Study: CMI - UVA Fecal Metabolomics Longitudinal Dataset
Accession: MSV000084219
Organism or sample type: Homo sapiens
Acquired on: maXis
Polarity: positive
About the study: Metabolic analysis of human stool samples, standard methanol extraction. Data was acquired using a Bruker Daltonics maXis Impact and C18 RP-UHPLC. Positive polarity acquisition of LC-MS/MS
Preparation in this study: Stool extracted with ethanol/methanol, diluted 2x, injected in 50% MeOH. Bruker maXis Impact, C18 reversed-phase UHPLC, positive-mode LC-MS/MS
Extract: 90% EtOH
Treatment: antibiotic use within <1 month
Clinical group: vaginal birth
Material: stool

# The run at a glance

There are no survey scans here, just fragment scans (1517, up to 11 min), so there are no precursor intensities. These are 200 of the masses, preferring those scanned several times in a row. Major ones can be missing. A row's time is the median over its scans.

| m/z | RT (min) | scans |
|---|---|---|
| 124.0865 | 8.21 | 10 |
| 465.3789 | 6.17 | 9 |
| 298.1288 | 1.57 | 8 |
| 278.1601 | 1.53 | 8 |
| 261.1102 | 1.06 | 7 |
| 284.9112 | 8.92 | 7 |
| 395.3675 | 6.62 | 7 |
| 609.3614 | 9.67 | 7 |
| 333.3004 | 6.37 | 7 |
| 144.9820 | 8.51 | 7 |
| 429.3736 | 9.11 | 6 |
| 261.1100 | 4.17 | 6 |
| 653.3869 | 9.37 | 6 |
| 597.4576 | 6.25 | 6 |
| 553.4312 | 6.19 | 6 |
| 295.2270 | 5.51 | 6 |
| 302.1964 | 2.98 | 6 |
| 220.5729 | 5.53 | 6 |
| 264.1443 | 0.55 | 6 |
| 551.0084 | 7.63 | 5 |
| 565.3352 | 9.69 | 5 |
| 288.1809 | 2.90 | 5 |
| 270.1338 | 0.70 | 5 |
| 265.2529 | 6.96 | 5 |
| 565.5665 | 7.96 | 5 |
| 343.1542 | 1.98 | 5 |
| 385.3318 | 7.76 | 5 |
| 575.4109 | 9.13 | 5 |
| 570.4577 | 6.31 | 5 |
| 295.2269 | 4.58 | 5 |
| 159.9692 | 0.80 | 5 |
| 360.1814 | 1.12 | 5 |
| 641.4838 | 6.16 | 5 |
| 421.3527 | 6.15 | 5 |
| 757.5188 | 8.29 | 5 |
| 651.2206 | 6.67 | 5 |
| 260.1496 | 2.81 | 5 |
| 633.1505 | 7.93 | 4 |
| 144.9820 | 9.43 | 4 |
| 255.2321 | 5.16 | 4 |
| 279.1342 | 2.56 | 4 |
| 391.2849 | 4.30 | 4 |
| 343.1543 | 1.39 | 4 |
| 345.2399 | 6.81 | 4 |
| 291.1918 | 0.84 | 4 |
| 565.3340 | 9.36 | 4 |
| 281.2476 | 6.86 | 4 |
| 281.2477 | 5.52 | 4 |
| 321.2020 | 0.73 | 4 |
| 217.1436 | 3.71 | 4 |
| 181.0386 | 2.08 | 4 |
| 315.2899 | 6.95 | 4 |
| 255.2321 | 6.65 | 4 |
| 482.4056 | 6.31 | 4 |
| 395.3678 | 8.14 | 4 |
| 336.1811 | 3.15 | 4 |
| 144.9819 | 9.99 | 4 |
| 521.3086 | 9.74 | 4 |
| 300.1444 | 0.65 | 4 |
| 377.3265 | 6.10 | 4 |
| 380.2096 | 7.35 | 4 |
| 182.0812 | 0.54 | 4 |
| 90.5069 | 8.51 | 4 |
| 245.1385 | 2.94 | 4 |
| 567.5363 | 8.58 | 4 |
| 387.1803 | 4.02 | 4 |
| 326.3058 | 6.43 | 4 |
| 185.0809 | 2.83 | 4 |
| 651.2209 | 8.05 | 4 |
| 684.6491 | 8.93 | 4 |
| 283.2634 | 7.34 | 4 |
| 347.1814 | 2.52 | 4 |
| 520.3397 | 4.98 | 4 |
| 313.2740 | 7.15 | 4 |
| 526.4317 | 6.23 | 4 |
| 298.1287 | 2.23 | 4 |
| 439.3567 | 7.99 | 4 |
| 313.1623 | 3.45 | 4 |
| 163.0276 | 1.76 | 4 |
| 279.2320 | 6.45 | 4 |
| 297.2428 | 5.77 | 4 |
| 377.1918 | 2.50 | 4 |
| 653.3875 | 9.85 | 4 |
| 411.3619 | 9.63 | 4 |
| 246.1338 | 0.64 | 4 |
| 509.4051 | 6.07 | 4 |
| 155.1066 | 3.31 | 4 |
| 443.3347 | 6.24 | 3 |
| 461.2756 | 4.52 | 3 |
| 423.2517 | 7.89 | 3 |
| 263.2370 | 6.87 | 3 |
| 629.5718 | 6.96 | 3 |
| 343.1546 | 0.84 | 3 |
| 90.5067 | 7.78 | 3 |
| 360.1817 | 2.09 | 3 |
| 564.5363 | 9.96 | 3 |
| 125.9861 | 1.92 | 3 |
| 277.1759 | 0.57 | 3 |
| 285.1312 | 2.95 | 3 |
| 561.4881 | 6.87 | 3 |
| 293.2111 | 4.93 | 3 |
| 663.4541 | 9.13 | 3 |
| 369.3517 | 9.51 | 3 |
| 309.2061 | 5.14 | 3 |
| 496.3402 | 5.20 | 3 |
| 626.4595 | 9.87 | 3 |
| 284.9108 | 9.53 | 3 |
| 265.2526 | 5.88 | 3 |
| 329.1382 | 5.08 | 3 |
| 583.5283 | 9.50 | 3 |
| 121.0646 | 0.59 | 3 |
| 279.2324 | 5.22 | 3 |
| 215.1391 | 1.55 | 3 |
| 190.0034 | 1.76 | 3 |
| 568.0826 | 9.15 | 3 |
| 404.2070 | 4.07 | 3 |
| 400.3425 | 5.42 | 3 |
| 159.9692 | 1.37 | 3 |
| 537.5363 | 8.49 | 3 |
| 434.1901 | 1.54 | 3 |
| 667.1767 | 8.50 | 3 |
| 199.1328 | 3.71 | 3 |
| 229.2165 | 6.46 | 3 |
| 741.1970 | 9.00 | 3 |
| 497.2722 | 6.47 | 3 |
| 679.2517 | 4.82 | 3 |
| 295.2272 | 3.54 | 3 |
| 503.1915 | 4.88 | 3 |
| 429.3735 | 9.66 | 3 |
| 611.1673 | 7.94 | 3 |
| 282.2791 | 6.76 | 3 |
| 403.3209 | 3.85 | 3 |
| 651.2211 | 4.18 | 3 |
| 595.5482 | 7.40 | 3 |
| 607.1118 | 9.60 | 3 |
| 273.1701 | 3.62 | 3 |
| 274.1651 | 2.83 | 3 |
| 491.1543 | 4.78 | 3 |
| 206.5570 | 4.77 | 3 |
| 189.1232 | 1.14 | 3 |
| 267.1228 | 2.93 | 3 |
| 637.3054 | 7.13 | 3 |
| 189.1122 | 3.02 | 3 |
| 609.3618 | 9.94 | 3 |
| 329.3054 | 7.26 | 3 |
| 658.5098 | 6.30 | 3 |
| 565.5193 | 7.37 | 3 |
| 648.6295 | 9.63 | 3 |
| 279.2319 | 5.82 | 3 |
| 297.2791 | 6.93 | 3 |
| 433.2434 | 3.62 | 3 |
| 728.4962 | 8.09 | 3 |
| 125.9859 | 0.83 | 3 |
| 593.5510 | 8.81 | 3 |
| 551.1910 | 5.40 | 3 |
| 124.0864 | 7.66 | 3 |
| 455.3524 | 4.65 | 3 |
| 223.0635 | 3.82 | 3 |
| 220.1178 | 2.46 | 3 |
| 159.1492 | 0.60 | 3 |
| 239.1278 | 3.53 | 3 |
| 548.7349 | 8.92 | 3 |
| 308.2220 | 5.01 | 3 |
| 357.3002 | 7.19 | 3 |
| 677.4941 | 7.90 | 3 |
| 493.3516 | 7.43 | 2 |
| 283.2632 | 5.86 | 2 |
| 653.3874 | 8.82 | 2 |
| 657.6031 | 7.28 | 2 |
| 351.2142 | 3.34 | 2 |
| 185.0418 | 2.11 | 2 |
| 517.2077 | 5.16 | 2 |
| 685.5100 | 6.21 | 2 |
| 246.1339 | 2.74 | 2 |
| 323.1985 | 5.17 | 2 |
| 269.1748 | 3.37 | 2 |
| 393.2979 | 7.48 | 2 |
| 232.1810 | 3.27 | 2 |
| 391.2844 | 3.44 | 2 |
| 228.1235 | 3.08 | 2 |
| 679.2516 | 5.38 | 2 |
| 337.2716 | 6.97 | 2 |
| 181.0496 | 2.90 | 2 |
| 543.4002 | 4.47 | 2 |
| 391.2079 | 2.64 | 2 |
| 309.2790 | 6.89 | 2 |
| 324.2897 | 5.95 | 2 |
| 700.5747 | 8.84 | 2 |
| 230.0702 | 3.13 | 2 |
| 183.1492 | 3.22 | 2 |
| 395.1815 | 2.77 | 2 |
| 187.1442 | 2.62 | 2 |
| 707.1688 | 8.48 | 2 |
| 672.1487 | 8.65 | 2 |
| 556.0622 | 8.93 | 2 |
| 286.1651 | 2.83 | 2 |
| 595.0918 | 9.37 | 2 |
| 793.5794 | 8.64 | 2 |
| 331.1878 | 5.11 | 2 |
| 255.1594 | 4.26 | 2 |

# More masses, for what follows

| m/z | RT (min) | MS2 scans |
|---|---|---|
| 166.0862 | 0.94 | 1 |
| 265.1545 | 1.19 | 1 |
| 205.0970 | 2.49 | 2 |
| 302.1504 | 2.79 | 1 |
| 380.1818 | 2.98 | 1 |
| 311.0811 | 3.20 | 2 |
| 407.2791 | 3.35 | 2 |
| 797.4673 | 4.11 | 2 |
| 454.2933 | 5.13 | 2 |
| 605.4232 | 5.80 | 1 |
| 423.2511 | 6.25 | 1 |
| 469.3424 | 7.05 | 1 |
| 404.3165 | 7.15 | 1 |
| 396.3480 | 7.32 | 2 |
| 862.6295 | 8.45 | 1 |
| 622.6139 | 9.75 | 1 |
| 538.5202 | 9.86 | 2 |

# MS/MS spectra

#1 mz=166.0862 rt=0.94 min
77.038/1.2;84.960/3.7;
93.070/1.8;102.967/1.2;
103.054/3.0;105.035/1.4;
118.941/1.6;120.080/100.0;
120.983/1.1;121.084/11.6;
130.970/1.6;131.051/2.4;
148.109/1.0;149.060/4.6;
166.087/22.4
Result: [M+H]+ of C9H11NO2: Phenylalanine, NC(Cc1ccccc1)C(=O)O. Class: Carboxylic acids and derivatives.
Structure candidates for C9H11NO2 [M+H]+, most likely first:
- Phenylalanine, NC(Cc1ccccc1)C(=O)O 92%
- none of these 8%
Fragment ions:
- m/z 120.080 C8H10N+ phenylalanine immonium
- m/z 149.060 C9H9O2+
- m/z 166.087 precursor

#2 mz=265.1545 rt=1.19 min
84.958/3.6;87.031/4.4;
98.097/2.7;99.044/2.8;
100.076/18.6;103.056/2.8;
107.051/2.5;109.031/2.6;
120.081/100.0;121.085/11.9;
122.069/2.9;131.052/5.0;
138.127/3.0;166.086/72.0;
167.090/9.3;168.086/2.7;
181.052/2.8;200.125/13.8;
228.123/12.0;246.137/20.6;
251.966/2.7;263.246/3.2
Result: Tentatively 2-(5-aminopentanoylamino)-3-phenylpropanoic acid, NCCCCC(=O)NC(Cc1ccccc1)C(=O)O or a related isomer (C14H20N2O3, [M+H]+). Class: Carboxylic acids and derivatives.
Structure candidates for C14H20N2O3 [M+H]+, most likely first:
- 2-(5-aminopentanoylamino)-3-phenylpropanoic acid, NCCCCC(=O)NC(Cc1ccccc1)C(=O)O 23%
- 2-(4-aminopentanoylamino)-3-phenylpropanoic acid, CC(N)CCC(=O)NC(Cc1ccccc1)C(=O)O 11%
- 2-[(4-amino-2-methylbutanoyl)amino]-3-phenylpropanoic acid, CC(CCN)C(=O)NC(Cc1ccccc1)C(=O)O 4%
- none of these 62%
Fragment ions:
- m/z 100.076 C5H10NO+
- m/z 120.081 C8H10N+
- m/z 166.086 C9H12NO2+

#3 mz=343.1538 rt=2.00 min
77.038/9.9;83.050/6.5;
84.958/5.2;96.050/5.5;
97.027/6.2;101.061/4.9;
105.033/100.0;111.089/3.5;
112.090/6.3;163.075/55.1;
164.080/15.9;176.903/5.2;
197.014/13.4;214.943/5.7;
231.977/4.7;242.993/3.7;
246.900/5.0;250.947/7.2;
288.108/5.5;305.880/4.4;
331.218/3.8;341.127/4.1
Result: [M+H]+ of C20H22O5; probably Di(propylene glycol) dibenzoate, CC(COCC(C)OC(=O)c1ccccc1)OC(=O)c1ccccc1 or a near isomer. Class: Benzene and substituted derivatives.
Structure candidates for C20H22O5 [M+H]+, most likely first:
- Di(propylene glycol) dibenzoate, CC(COCC(C)OC(=O)c1ccccc1)OC(=O)c1ccccc1 45%
- 3-(2-benzoyloxypropoxy)propyl benzoate, CC(COCCCOC(=O)c1ccccc1)OC(=O)c1ccccc1 12%
- 2-(2-benzoyloxypropoxy)propyl benzoate, CC(COC(=O)c1ccccc1)OCC(C)OC(=O)c1ccccc1 11%
- none of these 32%
Fragment ions:
- m/z 77.038 C6H5+
- m/z 105.033 C7H5O+
- m/z 163.075 C10H11O2+

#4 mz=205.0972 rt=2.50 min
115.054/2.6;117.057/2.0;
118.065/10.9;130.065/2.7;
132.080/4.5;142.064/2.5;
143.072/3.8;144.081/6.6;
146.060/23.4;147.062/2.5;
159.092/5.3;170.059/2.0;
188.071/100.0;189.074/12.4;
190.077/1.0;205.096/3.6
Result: Tryptophan, C11H12N2O2, [M+H]+, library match (level 2). SMILES c1[nH]c2ccccc2c1CC(N)C(=O)O Ambiguous: O=C(O)CNCc1c[nH]c2ccccc12 fits too. Class: Indoles and derivatives.
Fragment ions:
- m/z 115.054 C9H7+
- m/z 118.065 C8H8N+
- m/z 130.065 C9H8N+
- m/z 132.080 C9H10N+
- m/z 142.064 C10H8N+
- m/z 144.081 C10H10N+
- m/z 146.060 C9H8NO+
- m/z 159.092 C10H11N2+
- m/z 170.059 C11H8NO+
- m/z 188.071 C11H10NO2+
- m/z 205.096 precursor

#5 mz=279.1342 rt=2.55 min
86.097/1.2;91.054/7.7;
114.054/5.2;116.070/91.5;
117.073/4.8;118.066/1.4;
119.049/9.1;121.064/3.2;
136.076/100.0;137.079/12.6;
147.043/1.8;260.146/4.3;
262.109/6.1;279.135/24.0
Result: Putatively tyrosyl-proline (C14H18N2O4, [M+H]+): NC(Cc1ccc(O)cc1)C(=O)N1CCCC1C(=O)O. Compound class: Organic acids and derivatives / Carboxylic acids and derivatives.
Fragment ions:
- m/z 86.097 C5H12N+
- m/z 91.054 C7H7+ benzyl/tropylium
- m/z 114.054 C5H8NO2+ from *N1CCCC1C(=O)O
- m/z 116.070 C5H10NO2+ from *N1CCCC1C(=O)O
- m/z 119.049 C8H7O+
- m/z 121.064 C8H9O+
- m/z 136.076 C8H10NO+ tyrosine immonium
- m/z 147.043 C9H7O2+
- m/z 279.135 precursor

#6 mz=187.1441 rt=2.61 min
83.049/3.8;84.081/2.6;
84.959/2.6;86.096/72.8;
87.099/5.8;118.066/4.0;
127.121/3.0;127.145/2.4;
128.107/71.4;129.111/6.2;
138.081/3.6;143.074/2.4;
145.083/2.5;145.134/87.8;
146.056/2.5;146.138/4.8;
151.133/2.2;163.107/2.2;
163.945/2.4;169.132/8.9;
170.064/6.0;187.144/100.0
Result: [M+H]+ of C9H18N2O2: N-(5-acetamidopentyl)acetamide, CC(=O)NCCCCCNC(C)=O. Class: Carboxylic acids and derivatives.
Structure candidates for C9H18N2O2 [M+H]+, most likely first:
- N-(5-acetamidopentyl)acetamide, CC(=O)NCCCCCNC(C)=O 96%
- none of these 4%
Fragment ions:
- m/z 83.049 C5H7O+
- m/z 86.096 C5H12N+
- m/z 128.107 C7H14NO+ from *CCCCCNC(C)=O
- m/z 145.134 C7H17N2O+
- m/z 169.132 C9H17N2O+
- m/z 187.144 precursor

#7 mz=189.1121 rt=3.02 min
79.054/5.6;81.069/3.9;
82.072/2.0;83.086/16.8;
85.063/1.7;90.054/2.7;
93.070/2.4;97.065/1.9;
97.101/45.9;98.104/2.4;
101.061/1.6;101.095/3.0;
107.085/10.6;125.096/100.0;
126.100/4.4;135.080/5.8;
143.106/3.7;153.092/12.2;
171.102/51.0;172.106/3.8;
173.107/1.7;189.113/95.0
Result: [M+H]+ of Azelaic acid (C9H16O4); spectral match. O=C(O)CCCCCCCC(=O)O. Compound class: Lipids and lipid-like molecules / Fatty Acyls.
Fragment ions:
- m/z 79.054 C6H7+
- m/z 83.086 C6H11+
- m/z 93.070 C7H9+
- m/z 97.101 C7H13+
- m/z 107.085 C8H11+
- m/z 125.096 C8H13O+
- m/z 135.080 C9H11O+
- m/z 143.106 C8H15O2+
- m/z 171.102 C9H15O3+
- m/z 189.113 precursor

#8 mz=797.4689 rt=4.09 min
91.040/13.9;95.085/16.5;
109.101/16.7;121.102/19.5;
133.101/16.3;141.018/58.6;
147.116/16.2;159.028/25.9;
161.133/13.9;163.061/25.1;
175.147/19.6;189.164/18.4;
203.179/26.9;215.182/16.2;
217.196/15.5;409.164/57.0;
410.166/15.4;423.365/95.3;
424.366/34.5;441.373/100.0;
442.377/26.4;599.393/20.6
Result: Tentatively Soyasaponin III, CC1(C)CC(O)C2(C)CCC3(C)C(=CCC4C5(C)CCC(OC6OC(C(=O)O)C(O)C(O)C6OC6OC(CO)C(O)C(O)C6O)C(C)(CO)C5CCC43C)C2C1 or a related isomer (C42H68O14, [M+H]+).
Fragment ions:
- m/z 95.085 C7H11+
- m/z 109.101 C8H13+
- m/z 121.102 C9H13+
- m/z 133.101 C10H13+
- m/z 141.018 C6H5O4+
- m/z 147.116 C11H15+
- m/z 159.028 C6H7O5+
- m/z 161.133 C12H17+
- m/z 163.061 C6H11O5+
- m/z 175.147 C13H19+
- m/z 189.164 C14H21+
- m/z 203.179 C15H23+
- m/z 409.164 C24H25O6+
- m/z 441.373 C30H49O2+
- m/z 599.393 C36H55O7+

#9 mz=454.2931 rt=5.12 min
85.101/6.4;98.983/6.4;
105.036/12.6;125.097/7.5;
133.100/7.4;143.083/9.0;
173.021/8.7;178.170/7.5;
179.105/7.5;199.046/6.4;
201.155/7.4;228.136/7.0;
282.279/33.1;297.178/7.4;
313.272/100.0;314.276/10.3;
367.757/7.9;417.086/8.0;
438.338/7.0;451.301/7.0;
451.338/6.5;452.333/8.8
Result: Fragments are those of a lysophosphatidylethanolamine. Mass fits LPE 16:0, C21H44NO7P, as [M+H]+.
Fragment ions:
- m/z 85.101 C6H13+
- m/z 98.983 H4O4P+
- m/z 133.100 C10H13+
- m/z 173.021 C3H10O6P+
- m/z 179.105 C11H15O2+
- m/z 228.136 C8H23NO4P+
- m/z 282.279 C18H36NO+
- m/z 313.272 C19H37O3+

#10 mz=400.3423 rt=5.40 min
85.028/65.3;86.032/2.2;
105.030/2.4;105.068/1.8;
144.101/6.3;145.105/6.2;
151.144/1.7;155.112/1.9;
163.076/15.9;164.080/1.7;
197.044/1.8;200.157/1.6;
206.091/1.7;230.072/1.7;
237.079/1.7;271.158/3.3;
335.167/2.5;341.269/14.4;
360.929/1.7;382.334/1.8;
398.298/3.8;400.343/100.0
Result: [M+H]+ of CAR 16:0, C23H45NO4 (rule-based lipid annotation).
Fragment ions:
- m/z 85.028 C4H5O2+
- m/z 163.076 C10H11O2+
- m/z 400.343 precursor

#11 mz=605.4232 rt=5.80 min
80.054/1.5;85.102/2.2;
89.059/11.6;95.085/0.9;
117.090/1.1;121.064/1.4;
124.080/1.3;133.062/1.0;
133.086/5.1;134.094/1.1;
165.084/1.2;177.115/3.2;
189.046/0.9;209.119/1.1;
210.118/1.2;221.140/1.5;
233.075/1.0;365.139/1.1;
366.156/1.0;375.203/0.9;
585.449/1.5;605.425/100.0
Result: Tentatively Polidocanol, CCCCCCCCCCCCOCCOCCOCCOCCOCCOCCOCCOCCOCCO or a related isomer (C30H62O10, [M+Na]+).
Fragment ions:
- m/z 85.102 C6H13+
- m/z 89.059 C4H9O2+
- m/z 95.085 C7H11+
- m/z 117.090 C6H13O2+
- m/z 121.064 C8H9O+
- m/z 133.086 C6H13O3+
- m/z 605.425 precursor

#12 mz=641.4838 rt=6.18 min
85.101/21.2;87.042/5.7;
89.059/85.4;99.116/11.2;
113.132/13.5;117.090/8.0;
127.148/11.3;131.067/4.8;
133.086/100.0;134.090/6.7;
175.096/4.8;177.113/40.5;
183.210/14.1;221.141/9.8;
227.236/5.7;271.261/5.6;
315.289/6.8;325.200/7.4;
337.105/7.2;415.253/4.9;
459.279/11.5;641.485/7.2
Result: Tentatively C13-Alcohol-10-ethoxylate, CCCCCCCCCCCCCOCCOCCOCCOCCOCCOCCOCCOCCOCCOCCO or a related isomer (C33H68O11, [M+H]+). Class: Organooxygen compounds.
Structure candidates for C33H68O11 [M+H]+, most likely first:
- C13-Alcohol-10-ethoxylate, CCCCCCCCCCCCCOCCOCCOCCOCCOCCOCCOCCOCCOCCOCCO 34%
- CC(C)CCCCCCCCCCOCCOCCOCCOCCOCCOCCOCCOCCOCCOCCO 3%
- none of these 63%
Fragment ions:
- m/z 85.101 C6H13+
- m/z 89.059 C4H9O2+
- m/z 99.116 C7H15+
- m/z 113.132 C8H17+
- m/z 117.090 C6H13O2+
- m/z 127.148 C9H19+
- m/z 133.086 C6H13O3+
- m/z 175.096 C8H15O4+
- m/z 183.210 C13H27+
- m/z 227.236 C15H31O+
- m/z 315.289 C19H39O3+
- m/z 325.200 C18H29O5+
- m/z 415.253 C18H39O10+
- m/z 459.279 C20H43O11+
- m/z 641.485 precursor

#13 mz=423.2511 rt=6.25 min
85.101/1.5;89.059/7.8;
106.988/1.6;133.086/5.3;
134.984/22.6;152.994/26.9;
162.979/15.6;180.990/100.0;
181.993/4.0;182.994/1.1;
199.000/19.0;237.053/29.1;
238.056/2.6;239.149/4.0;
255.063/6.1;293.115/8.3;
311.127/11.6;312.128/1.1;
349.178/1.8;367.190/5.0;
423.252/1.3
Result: Likely dibutyl 2-dibutoxyphosphorylbutanedioate, CCCCOC(=O)CC(C(=O)OCCCC)P(=O)(OCCCC)OCCCC (C20H39O7P, [M+H]+).
Structure candidates for C20H39O7P [M+H]+, most likely first:
- dibutyl 2-dibutoxyphosphorylbutanedioate, CCCCOC(=O)CC(C(=O)OCCCC)P(=O)(OCCCC)OCCCC 76%
- none of these 24%
Fragment ions:
- m/z 89.059 C4H9O2+
- m/z 133.086 C6H13O3+
- m/z 134.984 C3H4O4P+
- m/z 152.994 C3H6O5P+
- m/z 162.979 C4H4O5P+
- m/z 180.990 C4H6O6P+
- m/z 199.000 C4H8O7P+
- m/z 237.053 C8H14O6P+
- m/z 293.115 C12H22O6P+
- m/z 423.252 precursor

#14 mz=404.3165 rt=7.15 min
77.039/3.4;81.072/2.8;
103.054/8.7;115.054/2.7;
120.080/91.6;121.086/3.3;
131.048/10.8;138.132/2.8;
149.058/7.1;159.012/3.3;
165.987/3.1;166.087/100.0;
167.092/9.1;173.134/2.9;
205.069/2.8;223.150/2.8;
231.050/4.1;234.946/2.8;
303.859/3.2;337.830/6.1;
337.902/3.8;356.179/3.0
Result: Tentatively Phe-C16:0, CCCCCCCCCCCCCCCC(=O)NC(Cc1ccccc1)C(=O)O or a related isomer (C25H41NO3, [M+H]+). Class: Carboxylic acids and derivatives. This scan alone may not settle the call.
Structure candidates for C25H41NO3 [M+H]+, most likely first:
- Phe-C16:0, CCCCCCCCCCCCCCCC(=O)NC(Cc1ccccc1)C(=O)O 31%
- none of these 69%
Fragment ions:
- m/z 103.054 C8H7+
- m/z 120.080 C8H10N+
- m/z 166.087 C9H12NO2+

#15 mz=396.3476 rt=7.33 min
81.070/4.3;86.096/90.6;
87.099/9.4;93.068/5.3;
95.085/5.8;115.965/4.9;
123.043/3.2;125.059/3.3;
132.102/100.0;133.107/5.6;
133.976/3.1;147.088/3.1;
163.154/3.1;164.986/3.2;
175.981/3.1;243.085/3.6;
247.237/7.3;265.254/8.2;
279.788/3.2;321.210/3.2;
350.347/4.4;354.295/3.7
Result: Tentatively the lipid FA 18:1 amide of leucine (C24H45NO3, [M+H]+). This scan alone may not settle the call.
Fragment ions:
- m/z 81.070 C6H9+
- m/z 86.096 C5H12N+
- m/z 95.085 C7H11+
- m/z 132.102 C6H14NO2+

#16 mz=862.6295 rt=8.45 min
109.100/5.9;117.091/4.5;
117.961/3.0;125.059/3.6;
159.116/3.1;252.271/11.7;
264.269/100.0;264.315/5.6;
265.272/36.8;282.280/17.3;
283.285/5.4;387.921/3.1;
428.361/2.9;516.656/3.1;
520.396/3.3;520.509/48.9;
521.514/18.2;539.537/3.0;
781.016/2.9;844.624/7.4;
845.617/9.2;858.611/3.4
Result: Tentatively the lipid Hex2Cer 34:1;O2 (C46H87NO13, [M+H]+).
Fragment ions:
- m/z 117.091 C6H13O2+
- m/z 264.269 C18H34N+
- m/z 520.509 C34H66NO2+

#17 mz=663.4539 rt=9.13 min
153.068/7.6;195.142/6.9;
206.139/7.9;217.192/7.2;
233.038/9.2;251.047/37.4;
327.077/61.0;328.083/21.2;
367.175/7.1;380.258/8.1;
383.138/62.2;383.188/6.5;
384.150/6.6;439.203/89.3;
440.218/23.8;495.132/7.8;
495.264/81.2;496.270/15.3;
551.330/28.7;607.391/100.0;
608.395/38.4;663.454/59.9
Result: Likely Tris(2,4-di-tert-butylphenyl)phosphate, CC(C)(C)c1ccc(OP(=O)(Oc2ccc(C(C)(C)C)cc2C(C)(C)C)Oc2ccc(C(C)(C)C)cc2C(C)(C)C)c(C(C)(C)C)c1 (C42H63O4P, [M+H]+). Class: Organic phosphoric acids and derivatives.
Structure candidates for C42H63O4P [M+H]+, most likely first:
- Tris(2,4-di-tert-butylphenyl)phosphate, CC(C)(C)c1ccc(OP(=O)(Oc2ccc(C(C)(C)C)cc2C(C)(C)C)Oc2ccc(C(C)(C)C)cc2C(C)(C)C)c(C(C)(C)C)c1 79%
- none of these 21%
Fragment ions:
- m/z 153.068 C5H14O3P+
- m/z 251.047 C12H12O4P+
- m/z 327.077 C18H16O4P+
- m/z 439.203 C26H32O4P+
- m/z 495.264 C30H40O4P+
- m/z 607.391 C38H56O4P+
- m/z 663.454 precursor

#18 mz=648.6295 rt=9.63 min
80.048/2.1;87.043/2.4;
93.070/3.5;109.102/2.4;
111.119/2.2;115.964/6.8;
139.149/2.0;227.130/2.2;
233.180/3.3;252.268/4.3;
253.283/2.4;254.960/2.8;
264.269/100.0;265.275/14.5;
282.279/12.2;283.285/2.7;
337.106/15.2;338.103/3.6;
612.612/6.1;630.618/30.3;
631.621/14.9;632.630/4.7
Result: Fragments are those of a ceramide. Mass fits Cer 18:1;O2/24:1, C42H81NO3, as [M+H]+. Double-bond positions are not determined.
Fragment ions:
- m/z 252.268 C17H34N+
- m/z 282.279 C18H36NO+
- m/z 630.618 C42H80NO2+

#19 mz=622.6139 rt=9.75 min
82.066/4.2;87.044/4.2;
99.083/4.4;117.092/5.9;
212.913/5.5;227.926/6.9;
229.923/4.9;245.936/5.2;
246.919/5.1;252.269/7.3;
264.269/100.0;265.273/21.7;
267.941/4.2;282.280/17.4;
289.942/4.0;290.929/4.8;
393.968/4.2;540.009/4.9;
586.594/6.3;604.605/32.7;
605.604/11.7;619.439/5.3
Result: Level 3: Cer 18:1;O2/22:0 | C40H79NO3 | [M+H]+. Double-bond positions are not determined.
Fragment ions:
- m/z 82.066 C5H8N+
- m/z 87.044 C4H7O2+
- m/z 252.269 C17H34N+

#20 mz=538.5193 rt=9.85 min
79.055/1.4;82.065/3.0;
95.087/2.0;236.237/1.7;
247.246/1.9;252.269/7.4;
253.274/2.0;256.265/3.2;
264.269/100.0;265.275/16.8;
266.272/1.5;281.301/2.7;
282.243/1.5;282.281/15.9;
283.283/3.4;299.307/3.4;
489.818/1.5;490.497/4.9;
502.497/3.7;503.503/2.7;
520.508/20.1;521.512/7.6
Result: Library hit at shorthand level: Cer 18:1;O2/16:0 | C34H67NO3 | [M+H]+. Double-bond positions are not determined. Belongs to ceramide.
Fragment ions:
- m/z 252.269 C17H34N+
- m/z 490.497 C33H64NO+
- m/z 502.497 C34H64NO+
- m/z 520.508 C34H66NO2+

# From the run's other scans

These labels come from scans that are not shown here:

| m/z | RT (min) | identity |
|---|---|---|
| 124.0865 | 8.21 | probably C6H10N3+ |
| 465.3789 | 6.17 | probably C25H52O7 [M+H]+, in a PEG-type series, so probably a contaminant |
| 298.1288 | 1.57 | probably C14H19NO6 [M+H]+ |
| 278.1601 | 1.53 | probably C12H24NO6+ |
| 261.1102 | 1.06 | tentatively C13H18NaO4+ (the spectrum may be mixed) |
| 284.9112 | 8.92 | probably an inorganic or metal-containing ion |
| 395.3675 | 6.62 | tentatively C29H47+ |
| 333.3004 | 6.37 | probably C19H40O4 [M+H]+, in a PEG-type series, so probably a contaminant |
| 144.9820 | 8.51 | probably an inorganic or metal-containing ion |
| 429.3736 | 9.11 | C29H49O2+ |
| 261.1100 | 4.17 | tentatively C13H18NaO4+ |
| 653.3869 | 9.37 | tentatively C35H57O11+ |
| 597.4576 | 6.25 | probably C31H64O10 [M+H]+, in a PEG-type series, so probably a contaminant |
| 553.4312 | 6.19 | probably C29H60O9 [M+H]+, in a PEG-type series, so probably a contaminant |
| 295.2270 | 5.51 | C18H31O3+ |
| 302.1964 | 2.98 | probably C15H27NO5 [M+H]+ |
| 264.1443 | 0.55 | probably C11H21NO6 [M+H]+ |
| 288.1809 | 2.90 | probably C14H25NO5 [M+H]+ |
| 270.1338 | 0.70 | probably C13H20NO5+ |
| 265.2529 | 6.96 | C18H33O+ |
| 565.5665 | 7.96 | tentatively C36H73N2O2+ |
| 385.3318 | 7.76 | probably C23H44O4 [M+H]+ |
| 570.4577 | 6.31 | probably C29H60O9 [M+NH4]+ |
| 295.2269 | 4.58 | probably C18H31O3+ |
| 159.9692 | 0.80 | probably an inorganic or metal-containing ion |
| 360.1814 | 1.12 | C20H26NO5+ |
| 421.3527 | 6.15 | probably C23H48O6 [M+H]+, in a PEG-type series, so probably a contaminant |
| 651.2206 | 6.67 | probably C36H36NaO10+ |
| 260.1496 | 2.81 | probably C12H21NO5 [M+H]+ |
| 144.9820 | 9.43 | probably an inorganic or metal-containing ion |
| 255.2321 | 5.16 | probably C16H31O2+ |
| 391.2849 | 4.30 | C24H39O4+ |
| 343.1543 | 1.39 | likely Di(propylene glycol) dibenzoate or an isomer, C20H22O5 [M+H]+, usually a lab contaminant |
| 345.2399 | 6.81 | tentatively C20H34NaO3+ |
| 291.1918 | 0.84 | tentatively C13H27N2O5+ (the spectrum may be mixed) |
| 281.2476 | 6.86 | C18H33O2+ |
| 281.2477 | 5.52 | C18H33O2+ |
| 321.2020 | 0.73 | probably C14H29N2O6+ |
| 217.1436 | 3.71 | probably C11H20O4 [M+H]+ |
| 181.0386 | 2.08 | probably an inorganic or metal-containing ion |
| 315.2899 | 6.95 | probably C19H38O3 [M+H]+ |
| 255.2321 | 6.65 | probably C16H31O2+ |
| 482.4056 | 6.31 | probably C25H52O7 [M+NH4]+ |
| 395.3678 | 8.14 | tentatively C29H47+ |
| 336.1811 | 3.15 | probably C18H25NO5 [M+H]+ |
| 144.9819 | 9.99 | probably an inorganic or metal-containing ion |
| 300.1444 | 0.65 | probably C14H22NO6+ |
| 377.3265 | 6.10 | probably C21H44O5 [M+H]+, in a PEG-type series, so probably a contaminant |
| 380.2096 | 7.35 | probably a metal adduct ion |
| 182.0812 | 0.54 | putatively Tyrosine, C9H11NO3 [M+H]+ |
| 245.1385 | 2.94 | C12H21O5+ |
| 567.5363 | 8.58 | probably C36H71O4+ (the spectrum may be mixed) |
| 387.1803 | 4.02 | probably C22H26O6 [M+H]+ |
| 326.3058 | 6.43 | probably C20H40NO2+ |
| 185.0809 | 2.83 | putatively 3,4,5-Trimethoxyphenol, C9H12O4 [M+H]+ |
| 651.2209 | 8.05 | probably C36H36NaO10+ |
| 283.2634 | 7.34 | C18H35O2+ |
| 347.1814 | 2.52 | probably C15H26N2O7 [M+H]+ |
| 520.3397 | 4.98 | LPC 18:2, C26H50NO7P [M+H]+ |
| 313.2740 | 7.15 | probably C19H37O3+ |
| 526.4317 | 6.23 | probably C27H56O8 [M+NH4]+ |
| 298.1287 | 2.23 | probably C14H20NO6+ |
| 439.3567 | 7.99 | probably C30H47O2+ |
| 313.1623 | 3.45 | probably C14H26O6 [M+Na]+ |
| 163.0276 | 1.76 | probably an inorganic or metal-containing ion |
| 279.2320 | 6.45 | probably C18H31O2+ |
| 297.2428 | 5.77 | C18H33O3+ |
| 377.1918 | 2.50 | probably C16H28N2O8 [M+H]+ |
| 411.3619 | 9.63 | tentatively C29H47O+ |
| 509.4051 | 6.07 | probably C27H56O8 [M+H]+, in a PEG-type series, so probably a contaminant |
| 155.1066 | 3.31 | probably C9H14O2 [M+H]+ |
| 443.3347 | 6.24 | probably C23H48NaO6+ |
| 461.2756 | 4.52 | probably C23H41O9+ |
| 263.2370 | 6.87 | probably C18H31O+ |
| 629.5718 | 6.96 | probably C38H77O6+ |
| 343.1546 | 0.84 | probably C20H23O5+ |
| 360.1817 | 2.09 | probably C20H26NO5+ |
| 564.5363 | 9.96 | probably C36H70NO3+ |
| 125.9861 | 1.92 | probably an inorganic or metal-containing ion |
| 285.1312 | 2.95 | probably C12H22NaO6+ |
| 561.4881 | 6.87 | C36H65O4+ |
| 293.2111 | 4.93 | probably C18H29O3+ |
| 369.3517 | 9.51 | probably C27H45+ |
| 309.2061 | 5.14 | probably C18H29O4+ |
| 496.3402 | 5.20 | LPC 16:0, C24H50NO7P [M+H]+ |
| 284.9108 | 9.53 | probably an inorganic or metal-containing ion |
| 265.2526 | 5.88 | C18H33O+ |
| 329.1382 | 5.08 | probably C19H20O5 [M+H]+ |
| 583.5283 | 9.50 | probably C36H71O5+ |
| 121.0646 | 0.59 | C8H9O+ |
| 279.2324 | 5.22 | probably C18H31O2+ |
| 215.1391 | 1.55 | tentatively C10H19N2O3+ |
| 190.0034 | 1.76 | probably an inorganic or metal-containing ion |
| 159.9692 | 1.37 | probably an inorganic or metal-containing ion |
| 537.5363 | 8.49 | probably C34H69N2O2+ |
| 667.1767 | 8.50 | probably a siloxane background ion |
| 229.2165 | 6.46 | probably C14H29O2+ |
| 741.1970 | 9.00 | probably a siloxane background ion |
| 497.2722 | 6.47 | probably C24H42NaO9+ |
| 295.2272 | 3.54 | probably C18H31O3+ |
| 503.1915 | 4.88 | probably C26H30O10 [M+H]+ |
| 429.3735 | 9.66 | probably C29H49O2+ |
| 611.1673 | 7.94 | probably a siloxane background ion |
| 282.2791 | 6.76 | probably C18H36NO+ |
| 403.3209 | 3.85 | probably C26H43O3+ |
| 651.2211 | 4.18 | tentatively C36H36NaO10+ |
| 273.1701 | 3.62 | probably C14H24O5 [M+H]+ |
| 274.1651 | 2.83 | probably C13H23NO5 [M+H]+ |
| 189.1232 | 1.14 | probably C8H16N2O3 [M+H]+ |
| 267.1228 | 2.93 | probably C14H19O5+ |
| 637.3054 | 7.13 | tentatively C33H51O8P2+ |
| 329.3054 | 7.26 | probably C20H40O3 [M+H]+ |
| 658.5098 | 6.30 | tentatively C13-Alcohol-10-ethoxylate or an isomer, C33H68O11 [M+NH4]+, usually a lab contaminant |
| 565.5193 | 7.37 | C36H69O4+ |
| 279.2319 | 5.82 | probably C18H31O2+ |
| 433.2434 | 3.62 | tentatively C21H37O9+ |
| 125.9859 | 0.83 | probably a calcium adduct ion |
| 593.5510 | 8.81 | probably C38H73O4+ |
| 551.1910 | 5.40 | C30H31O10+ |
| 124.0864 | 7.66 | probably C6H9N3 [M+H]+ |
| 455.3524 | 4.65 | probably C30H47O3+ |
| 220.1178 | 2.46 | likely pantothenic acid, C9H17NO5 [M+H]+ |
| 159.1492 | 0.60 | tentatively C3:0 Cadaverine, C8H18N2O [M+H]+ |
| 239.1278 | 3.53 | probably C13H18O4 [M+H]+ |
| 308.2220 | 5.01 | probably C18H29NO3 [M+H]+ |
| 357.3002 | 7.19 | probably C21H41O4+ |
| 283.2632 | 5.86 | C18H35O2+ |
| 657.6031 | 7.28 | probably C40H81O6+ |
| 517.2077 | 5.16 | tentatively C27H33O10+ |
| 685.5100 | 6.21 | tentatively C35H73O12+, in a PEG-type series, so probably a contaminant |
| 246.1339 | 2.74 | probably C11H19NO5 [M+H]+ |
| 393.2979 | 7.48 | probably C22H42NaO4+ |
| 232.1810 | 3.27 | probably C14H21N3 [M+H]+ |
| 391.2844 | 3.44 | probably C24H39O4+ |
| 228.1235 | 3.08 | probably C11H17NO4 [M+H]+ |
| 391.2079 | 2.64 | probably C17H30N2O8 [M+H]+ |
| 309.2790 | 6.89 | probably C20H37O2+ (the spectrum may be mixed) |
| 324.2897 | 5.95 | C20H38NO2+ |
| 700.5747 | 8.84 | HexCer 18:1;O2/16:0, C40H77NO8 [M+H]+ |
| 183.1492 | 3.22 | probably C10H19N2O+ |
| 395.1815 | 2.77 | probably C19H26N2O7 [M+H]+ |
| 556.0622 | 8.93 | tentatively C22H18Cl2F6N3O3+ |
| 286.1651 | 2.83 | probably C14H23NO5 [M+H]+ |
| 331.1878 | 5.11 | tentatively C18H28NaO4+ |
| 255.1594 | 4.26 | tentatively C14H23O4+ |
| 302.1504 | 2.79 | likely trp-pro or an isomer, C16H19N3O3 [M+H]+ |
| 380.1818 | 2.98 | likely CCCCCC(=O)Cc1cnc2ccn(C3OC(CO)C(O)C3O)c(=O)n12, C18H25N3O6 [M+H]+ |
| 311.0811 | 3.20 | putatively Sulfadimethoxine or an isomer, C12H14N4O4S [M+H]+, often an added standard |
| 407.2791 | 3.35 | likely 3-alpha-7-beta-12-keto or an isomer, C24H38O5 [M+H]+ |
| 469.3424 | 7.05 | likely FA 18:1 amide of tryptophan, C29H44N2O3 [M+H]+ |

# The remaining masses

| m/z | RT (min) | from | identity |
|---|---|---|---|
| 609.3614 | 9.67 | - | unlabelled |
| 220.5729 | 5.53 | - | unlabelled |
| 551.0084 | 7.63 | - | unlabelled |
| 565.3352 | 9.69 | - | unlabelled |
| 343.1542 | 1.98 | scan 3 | likely Di(propylene glycol) dibenzoate or an isomer, C20H22O5 [M+H]+, usually a lab contaminant |
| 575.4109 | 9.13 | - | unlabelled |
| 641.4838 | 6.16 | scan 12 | tentatively C13-Alcohol-10-ethoxylate or an isomer, C33H68O11 [M+H]+, usually a lab contaminant |
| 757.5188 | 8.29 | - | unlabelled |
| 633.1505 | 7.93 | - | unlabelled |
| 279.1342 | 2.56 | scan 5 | putatively tyrosyl-proline, C14H18N2O4 [M+H]+ |
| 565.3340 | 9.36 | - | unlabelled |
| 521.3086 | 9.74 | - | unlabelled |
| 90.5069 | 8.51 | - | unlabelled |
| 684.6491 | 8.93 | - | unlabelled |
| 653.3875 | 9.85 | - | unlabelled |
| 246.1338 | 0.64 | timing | probably [M+H-H2O]+ of the molecule that gives 264.1443 (C11H21NO6) |
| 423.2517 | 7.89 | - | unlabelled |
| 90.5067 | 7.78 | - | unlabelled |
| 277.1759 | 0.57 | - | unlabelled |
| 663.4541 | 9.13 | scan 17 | likely Tris(2,4-di-tert-butylphenyl)phosphate, C42H63O4P [M+H]+, usually a lab contaminant |
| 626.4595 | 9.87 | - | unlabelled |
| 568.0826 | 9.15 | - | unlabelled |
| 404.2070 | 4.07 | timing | probably [M+NH4]+ of the molecule that gives 387.1803 (C22H26O6) |
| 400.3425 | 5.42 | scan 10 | CAR 16:0, C23H45NO4 [M+H]+ |
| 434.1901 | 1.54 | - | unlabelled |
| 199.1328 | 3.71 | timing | probably [M+H-H2O]+ of the molecule that gives 217.1436 (C11H20O4) |
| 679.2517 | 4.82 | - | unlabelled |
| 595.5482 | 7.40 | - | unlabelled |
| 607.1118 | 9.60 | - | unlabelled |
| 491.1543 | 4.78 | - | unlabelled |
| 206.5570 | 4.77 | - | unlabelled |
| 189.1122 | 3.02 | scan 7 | putatively Azelaic acid, C9H16O4 [M+H]+ |
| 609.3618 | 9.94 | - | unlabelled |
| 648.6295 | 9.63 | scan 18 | Cer 18:1;O2/24:1, C42H81NO3 [M+H]+ |
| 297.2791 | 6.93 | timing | probably [M+H-H2O]+ of the molecule that gives 315.2899 (C19H38O3) |
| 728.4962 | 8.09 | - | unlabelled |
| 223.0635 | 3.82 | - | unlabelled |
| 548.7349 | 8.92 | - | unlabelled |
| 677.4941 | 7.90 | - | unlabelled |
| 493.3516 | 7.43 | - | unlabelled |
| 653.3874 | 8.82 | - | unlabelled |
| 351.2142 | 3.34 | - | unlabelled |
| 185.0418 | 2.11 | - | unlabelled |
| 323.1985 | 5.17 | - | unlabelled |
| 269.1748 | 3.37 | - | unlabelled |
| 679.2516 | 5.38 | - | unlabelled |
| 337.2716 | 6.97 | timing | probably [M+Na]+ of the molecule that gives 315.2899 (C19H38O3) |
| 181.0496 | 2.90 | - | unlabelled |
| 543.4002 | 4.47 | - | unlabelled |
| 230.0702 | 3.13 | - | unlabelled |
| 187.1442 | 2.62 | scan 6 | N-(5-acetamidopentyl)acetamide, C9H18N2O2 [M+H]+ |
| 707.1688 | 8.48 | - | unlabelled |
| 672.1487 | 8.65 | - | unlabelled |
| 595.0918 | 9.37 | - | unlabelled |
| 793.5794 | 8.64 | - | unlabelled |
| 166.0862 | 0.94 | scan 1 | Phenylalanine, C9H11NO2 [M+H]+ |
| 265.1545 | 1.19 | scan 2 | tentatively 2-(5-aminopentanoylamino)-3-phenylpropanoic acid or an isomer, C14H20N2O3 [M+H]+ |
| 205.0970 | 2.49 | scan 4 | putatively Tryptophan or an isomer, C11H12N2O2 [M+H]+ |
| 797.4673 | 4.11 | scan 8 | tentatively Soyasaponin III or an isomer, C42H68O14 [M+H]+ |
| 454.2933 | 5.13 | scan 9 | LPE 16:0, C21H44NO7P [M+H]+ |
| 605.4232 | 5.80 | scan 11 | tentatively Polidocanol or an isomer, C30H62O10 [M+Na]+, usually a lab contaminant |
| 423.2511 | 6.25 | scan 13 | likely dibutyl 2-dibutoxyphosphorylbutanedioate, C20H39O7P [M+H]+, usually a lab contaminant |
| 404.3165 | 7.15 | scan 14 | tentatively Phe-C16:0 or an isomer, C25H41NO3 [M+H]+ |
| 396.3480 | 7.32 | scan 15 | tentatively FA 18:1 amide of leucine, C24H45NO3 [M+H]+ |
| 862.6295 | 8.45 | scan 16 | tentatively Hex2Cer 34:1;O2, C46H87NO13 [M+H]+ |
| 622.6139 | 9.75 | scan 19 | Cer 18:1;O2/22:0, C40H79NO3 [M+H]+ |
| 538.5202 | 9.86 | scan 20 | putatively Cer 18:1;O2/16:0, C34H67NO3 [M+H]+ |

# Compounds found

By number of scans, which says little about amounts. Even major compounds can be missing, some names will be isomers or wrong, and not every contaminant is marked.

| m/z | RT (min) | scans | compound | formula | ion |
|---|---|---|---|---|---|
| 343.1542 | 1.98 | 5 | likely Di(propylene glycol) dibenzoate or an isomer, usually a lab contaminant | C20H22O5 | [M+H]+ |
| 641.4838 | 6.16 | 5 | tentatively C13-Alcohol-10-ethoxylate or an isomer, usually a lab contaminant | C33H68O11 | [M+H]+ |
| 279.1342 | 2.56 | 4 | putatively tyrosyl-proline | C14H18N2O4 | [M+H]+ |
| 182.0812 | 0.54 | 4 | putatively Tyrosine | C9H11NO3 | [M+H]+ |
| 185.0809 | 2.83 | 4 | putatively 3,4,5-Trimethoxyphenol | C9H12O4 | [M+H]+ |
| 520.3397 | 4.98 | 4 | LPC 18:2 | C26H50NO7P | [M+H]+ |
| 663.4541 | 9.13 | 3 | likely Tris(2,4-di-tert-butylphenyl)phosphate, usually a lab contaminant | C42H63O4P | [M+H]+ |
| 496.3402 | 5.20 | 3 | LPC 16:0 | C24H50NO7P | [M+H]+ |
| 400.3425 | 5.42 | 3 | CAR 16:0 | C23H45NO4 | [M+H]+ |
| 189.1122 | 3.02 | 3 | putatively Azelaic acid | C9H16O4 | [M+H]+ |
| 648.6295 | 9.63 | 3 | Cer 18:1;O2/24:1 | C42H81NO3 | [M+H]+ |
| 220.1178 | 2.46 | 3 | likely pantothenic acid | C9H17NO5 | [M+H]+ |
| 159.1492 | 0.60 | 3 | tentatively C3:0 Cadaverine | C8H18N2O | [M+H]+ |
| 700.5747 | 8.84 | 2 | HexCer 18:1;O2/16:0 | C40H77NO8 | [M+H]+ |
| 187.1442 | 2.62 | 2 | N-(5-acetamidopentyl)acetamide | C9H18N2O2 | [M+H]+ |
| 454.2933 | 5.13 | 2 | LPE 16:0 | C21H44NO7P | [M+H]+ |
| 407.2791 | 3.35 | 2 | likely 3-alpha-7-beta-12-keto or an isomer | C24H38O5 | [M+H]+ |
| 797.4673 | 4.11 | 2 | tentatively Soyasaponin III or an isomer | C42H68O14 | [M+H]+ |
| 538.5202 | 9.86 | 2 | putatively Cer 18:1;O2/16:0 | C34H67NO3 | [M+H]+ |
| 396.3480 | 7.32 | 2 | tentatively FA 18:1 amide of leucine | C24H45NO3 | [M+H]+ |
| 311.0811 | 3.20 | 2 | putatively Sulfadimethoxine or an isomer, often an added standard | C12H14N4O4S | [M+H]+ |
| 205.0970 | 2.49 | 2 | putatively Tryptophan or an isomer | C11H12N2O2 | [M+H]+ |
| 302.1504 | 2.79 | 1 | likely trp-pro or an isomer | C16H19N3O3 | [M+H]+ |
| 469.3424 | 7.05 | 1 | likely FA 18:1 amide of tryptophan | C29H44N2O3 | [M+H]+ |
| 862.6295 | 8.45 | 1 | tentatively Hex2Cer 34:1;O2 | C46H87NO13 | [M+H]+ |
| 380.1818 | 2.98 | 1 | likely CCCCCC(=O)Cc1cnc2ccn(C3OC(CO)C(O)C3O)c(=O)n12 | C18H25N3O6 | [M+H]+ |
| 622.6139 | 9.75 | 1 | Cer 18:1;O2/22:0 | C40H79NO3 | [M+H]+ |
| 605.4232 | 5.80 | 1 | tentatively Polidocanol or an isomer, usually a lab contaminant | C30H62O10 | [M+Na]+ |
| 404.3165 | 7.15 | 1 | tentatively Phe-C16:0 or an isomer | C25H41NO3 | [M+H]+ |
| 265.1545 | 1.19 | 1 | tentatively 2-(5-aminopentanoylamino)-3-phenylpropanoic acid or an isomer | C14H20N2O3 | [M+H]+ |
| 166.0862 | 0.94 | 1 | Phenylalanine | C9H11NO2 | [M+H]+ |
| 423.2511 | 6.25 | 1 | likely dibutyl 2-dibutoxyphosphorylbutanedioate, usually a lab contaminant | C20H39O7P | [M+H]+ |